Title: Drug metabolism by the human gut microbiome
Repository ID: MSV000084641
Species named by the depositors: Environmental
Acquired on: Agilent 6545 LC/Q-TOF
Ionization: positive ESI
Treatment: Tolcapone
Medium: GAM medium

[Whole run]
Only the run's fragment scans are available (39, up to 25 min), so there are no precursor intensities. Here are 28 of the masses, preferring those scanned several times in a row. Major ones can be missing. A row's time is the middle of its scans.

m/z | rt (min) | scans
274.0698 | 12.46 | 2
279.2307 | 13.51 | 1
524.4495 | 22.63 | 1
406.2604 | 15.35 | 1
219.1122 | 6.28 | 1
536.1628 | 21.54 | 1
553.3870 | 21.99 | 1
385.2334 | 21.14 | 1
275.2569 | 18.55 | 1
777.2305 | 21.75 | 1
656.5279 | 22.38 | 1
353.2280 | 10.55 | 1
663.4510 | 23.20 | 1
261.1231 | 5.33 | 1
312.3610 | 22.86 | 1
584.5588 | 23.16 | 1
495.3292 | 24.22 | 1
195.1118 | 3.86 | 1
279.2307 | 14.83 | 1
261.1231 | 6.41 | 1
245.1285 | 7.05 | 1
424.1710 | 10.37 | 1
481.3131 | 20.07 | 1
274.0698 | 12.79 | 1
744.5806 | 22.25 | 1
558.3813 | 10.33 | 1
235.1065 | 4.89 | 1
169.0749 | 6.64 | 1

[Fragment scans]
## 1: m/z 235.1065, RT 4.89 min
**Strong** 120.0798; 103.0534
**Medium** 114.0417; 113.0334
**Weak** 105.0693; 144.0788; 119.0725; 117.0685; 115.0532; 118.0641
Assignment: C12H15N2O3+; most likely C12H14N2O3 as [M+H]+. No structure assigned. Likely class: Carboxylic acids and derivatives.
Peaks:
  m/z 144.0788 C10H10N+ (loss of C2H5NO3)
  m/z 120.0798 C8H10N+ (loss of C4H5NO3)
  m/z 113.0334 C4H5N2O2+ (loss of C8H10O)
  m/z 105.0693 C8H9+ (loss of C4H6N2O3)
  m/z 103.0534 C8H7+ (loss of C4H8N2O3)
Possible structures for C12H14N2O3 [M+H]+ (probability):
  CYCLO(-PHE-SER), O=C1NC(Cc2ccccc2)C(=O)NC1CO 0.43
  6-benzyl-3-hydroxy-3-methylpiperazine-2,5-dione, CC1(O)NC(=O)C(Cc2ccccc2)NC1=O 0.06
  NC(CO)C1=NC(Cc2ccccc2)C(=O)O1 (in silico) 0.03
  not listed 0.48

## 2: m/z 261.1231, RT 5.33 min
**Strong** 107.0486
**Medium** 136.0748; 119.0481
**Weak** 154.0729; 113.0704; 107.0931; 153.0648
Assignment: C14H16N2O3, [M+H]+: cyclo(tyrosyl-prolyl) or an isomer (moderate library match). O=C1NC(Cc2ccc(O)cc2)C(=O)N2CCCC12. Belongs to Organic acids and derivatives > Carboxylic acids and derivatives.
Peaks:
  m/z 153.0648 C7H9N2O2+ (loss of C7H8O)
  m/z 136.0748 C8H10NO+ (loss of C6H7NO2)
  m/z 119.0481 C8H7O+ (loss of C6H10N2O2)
  m/z 113.0704 C5H9N2O+ (loss of C9H8O2)
  m/z 107.0486 C7H7O+ (loss of C7H10N2O2)

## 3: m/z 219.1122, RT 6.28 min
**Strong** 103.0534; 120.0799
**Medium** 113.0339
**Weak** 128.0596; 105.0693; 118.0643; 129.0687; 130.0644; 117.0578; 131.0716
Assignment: C12H15N2O2+; most likely C12H14N2O2 as [M+H]+. No structure assigned. Likely class: Carboxylic acids and derivatives.
Peaks:
  m/z 129.0687 C10H9+ (loss of C2H6N2O2)
  m/z 120.0799 C8H10N+ (loss of C4H5NO2)
  m/z 118.0643 C8H8N+ (loss of C4H7NO2)
  m/z 113.0339 C4H5N2O2+ (loss of C8H10)
  m/z 105.0693 C8H9+ (loss of C4H6N2O2)
  m/z 103.0534 C8H7+ (loss of C4H8N2O2)
Possible structures for C12H14N2O2 [M+H]+ (probability):
  Cyclo(L-Phe-Ala), CC1NC(=O)C(Cc2ccccc2)NC1=O 0.15
  not listed 0.85

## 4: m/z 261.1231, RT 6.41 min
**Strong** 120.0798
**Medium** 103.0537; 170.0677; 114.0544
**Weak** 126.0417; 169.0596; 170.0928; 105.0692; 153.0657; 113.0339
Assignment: Formula C14H16N2O3, ion [M+H]+. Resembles cyclo(Phe-4-Hyp) (O=C1NC(Cc2ccccc2)C(=O)N2CC(O)CC12) but not peak for peak; possibly an isomer.
Peaks:
  m/z 169.0596 C7H9N2O3+ (loss of C7H8)
  m/z 153.0657 C7H9N2O2+ (loss of C7H8O)
  m/z 120.0798 C8H10N+ (loss of C6H7NO3)
  m/z 114.0544 C5H8NO2+ (loss of C9H9NO)
  m/z 113.0339 C4H5N2O2+ (loss of C10H12O)
  m/z 105.0692 C8H9+ (loss of C6H8N2O3)
  m/z 103.0537 C8H7+ (loss of C6H10N2O3)

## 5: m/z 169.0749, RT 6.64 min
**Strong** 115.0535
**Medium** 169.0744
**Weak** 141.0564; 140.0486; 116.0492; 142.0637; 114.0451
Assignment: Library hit: Norharman; C11H8N2; [M+H]+; c12cnccc1c1ccccc1[nH]2.
Peaks:
  m/z 169.0744 precursor
  m/z 142.0637 C10H8N+ (loss of HCN)
  m/z 140.0486 C10H6N+ (loss of CH3N)
  m/z 116.0492 C8H6N+ (loss of C3H3N)
  m/z 115.0535 C9H7+ (loss of C2H2N2)

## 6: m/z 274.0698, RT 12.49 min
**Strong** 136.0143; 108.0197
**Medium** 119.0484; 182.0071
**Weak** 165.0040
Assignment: [M+H]+ of Tolcapone (C14H11NO5); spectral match. O=[N+]([O-])c1cc(C(=O)c2ccc(C)cc2)cc(O)c1O.
Peaks:
  m/z 182.0071 C7H4NO5+ from *C(=O)c1cc(O)c(O)c([N+](=O)[O-])c1
  m/z 119.0484 C8H7O+ from *C(=O)c1ccc(C)cc1

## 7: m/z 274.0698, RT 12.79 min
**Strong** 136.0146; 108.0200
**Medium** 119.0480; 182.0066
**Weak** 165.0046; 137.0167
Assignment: [M+H]+, C14H11NO5, Cc1ccc(C(=O)c2cc(O)c(O)c([N+](=O)[O-])c2)cc1, Tolcapone [level 2]. Belongs to Benzenoids / Benzene and substituted derivatives.
Peaks:
  m/z 182.0066 C7H4NO5+ from *C(=O)c1cc(O)c(O)c([N+](=O)[O-])c1
  m/z 119.0480 C8H7O+ from *C(=O)c1ccc(C)cc1

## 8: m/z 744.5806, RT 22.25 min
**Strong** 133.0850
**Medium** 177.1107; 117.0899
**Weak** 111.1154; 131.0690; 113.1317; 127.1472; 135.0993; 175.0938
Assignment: [M+NH4]+ of C38H78O12; a weak lead is CCCCCCCCCCCCCCCCOCCOCCOCCOCCOCCOCCOCCOCCOCCOCCOCCO or something close to it. Likely class: Organooxygen compounds.
Peaks:
  m/z 177.1107 C8H17O4+
  m/z 133.0850 C6H13O3+
  m/z 131.0690 C6H11O3+
  m/z 117.0899 C6H13O2+
  m/z 113.1317 C8H17+
  m/z 111.1154 C8H15+

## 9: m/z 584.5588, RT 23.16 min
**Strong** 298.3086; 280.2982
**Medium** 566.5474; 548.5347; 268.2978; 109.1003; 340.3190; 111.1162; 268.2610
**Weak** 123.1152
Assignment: C36H74NO4+; most likely C36H73NO4 as [M+H]+. No structure assigned. Likely class: Sphingolipids.
Peaks:
  m/z 566.5474 C36H72NO3+ (loss of H2O)
  m/z 548.5347 C36H70NO2+ (loss of 2 H2O)
  m/z 340.3190 C21H42NO2+
  m/z 298.3086 C19H40NO+
  m/z 280.2982 C19H38N+
  m/z 268.2978 C18H38N+
  m/z 268.2610 C17H34NO+
  m/z 123.1152 C9H15+
  m/z 111.1162 C8H15+
  m/z 109.1003 C8H13+

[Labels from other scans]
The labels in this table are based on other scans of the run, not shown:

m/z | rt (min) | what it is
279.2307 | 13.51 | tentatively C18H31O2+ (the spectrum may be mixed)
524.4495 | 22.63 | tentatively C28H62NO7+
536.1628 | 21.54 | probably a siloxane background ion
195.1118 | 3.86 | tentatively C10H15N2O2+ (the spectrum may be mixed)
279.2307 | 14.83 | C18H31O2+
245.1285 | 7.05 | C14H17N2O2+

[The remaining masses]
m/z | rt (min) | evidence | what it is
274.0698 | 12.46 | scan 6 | putatively Tolcapone, C14H11NO5 [M+H]+
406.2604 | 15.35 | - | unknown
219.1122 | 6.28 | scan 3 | probably C12H14N2O2 [M+H]+
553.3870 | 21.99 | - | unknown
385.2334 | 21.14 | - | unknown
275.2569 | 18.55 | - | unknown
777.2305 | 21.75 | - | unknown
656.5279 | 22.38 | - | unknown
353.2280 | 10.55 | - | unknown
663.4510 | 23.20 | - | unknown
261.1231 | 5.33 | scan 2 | tentatively cyclo(tyrosyl-prolyl) or an isomer, C14H16N2O3 [M+H]+
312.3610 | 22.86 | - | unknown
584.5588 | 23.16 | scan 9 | probably C36H73NO4 [M+H]+
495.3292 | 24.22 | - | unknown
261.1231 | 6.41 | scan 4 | tentatively cyclo(Phe-4-Hyp) or an isomer, C14H16N2O3 [M+H]+
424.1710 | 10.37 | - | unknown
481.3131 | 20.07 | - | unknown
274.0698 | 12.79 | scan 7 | putatively Tolcapone, C14H11NO5 [M+H]+
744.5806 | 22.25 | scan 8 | tentatively CCCCCCCCCCCCCCCCOCCOCCOCCOCCOCCOCCOCCOCCOCCOCCOCCO or an isomer, C38H78O12 [M+NH4]+, usually a lab contaminant
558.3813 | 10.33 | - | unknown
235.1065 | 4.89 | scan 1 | probably C12H14N2O3 [M+H]+
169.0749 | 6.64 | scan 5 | putatively Norharman, C11H8N2 [M+H]+

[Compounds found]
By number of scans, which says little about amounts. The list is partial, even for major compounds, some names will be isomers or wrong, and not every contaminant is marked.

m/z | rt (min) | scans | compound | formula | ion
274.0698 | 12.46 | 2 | putatively Tolcapone | C14H11NO5 | [M+H]+
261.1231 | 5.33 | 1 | tentatively cyclo(tyrosyl-prolyl) or an isomer | C14H16N2O3 | [M+H]+
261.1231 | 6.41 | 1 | tentatively cyclo(Phe-4-Hyp) or an isomer | C14H16N2O3 | [M+H]+
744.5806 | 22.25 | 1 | tentatively CCCCCCCCCCCCCCCCOCCOCCOCCOCCOCCOCCOCCOCCOCCOCCOCCO or an isomer, usually a lab contaminant | C38H78O12 | [M+NH4]+
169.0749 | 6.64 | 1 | putatively Norharman | C11H8N2 | [M+H]+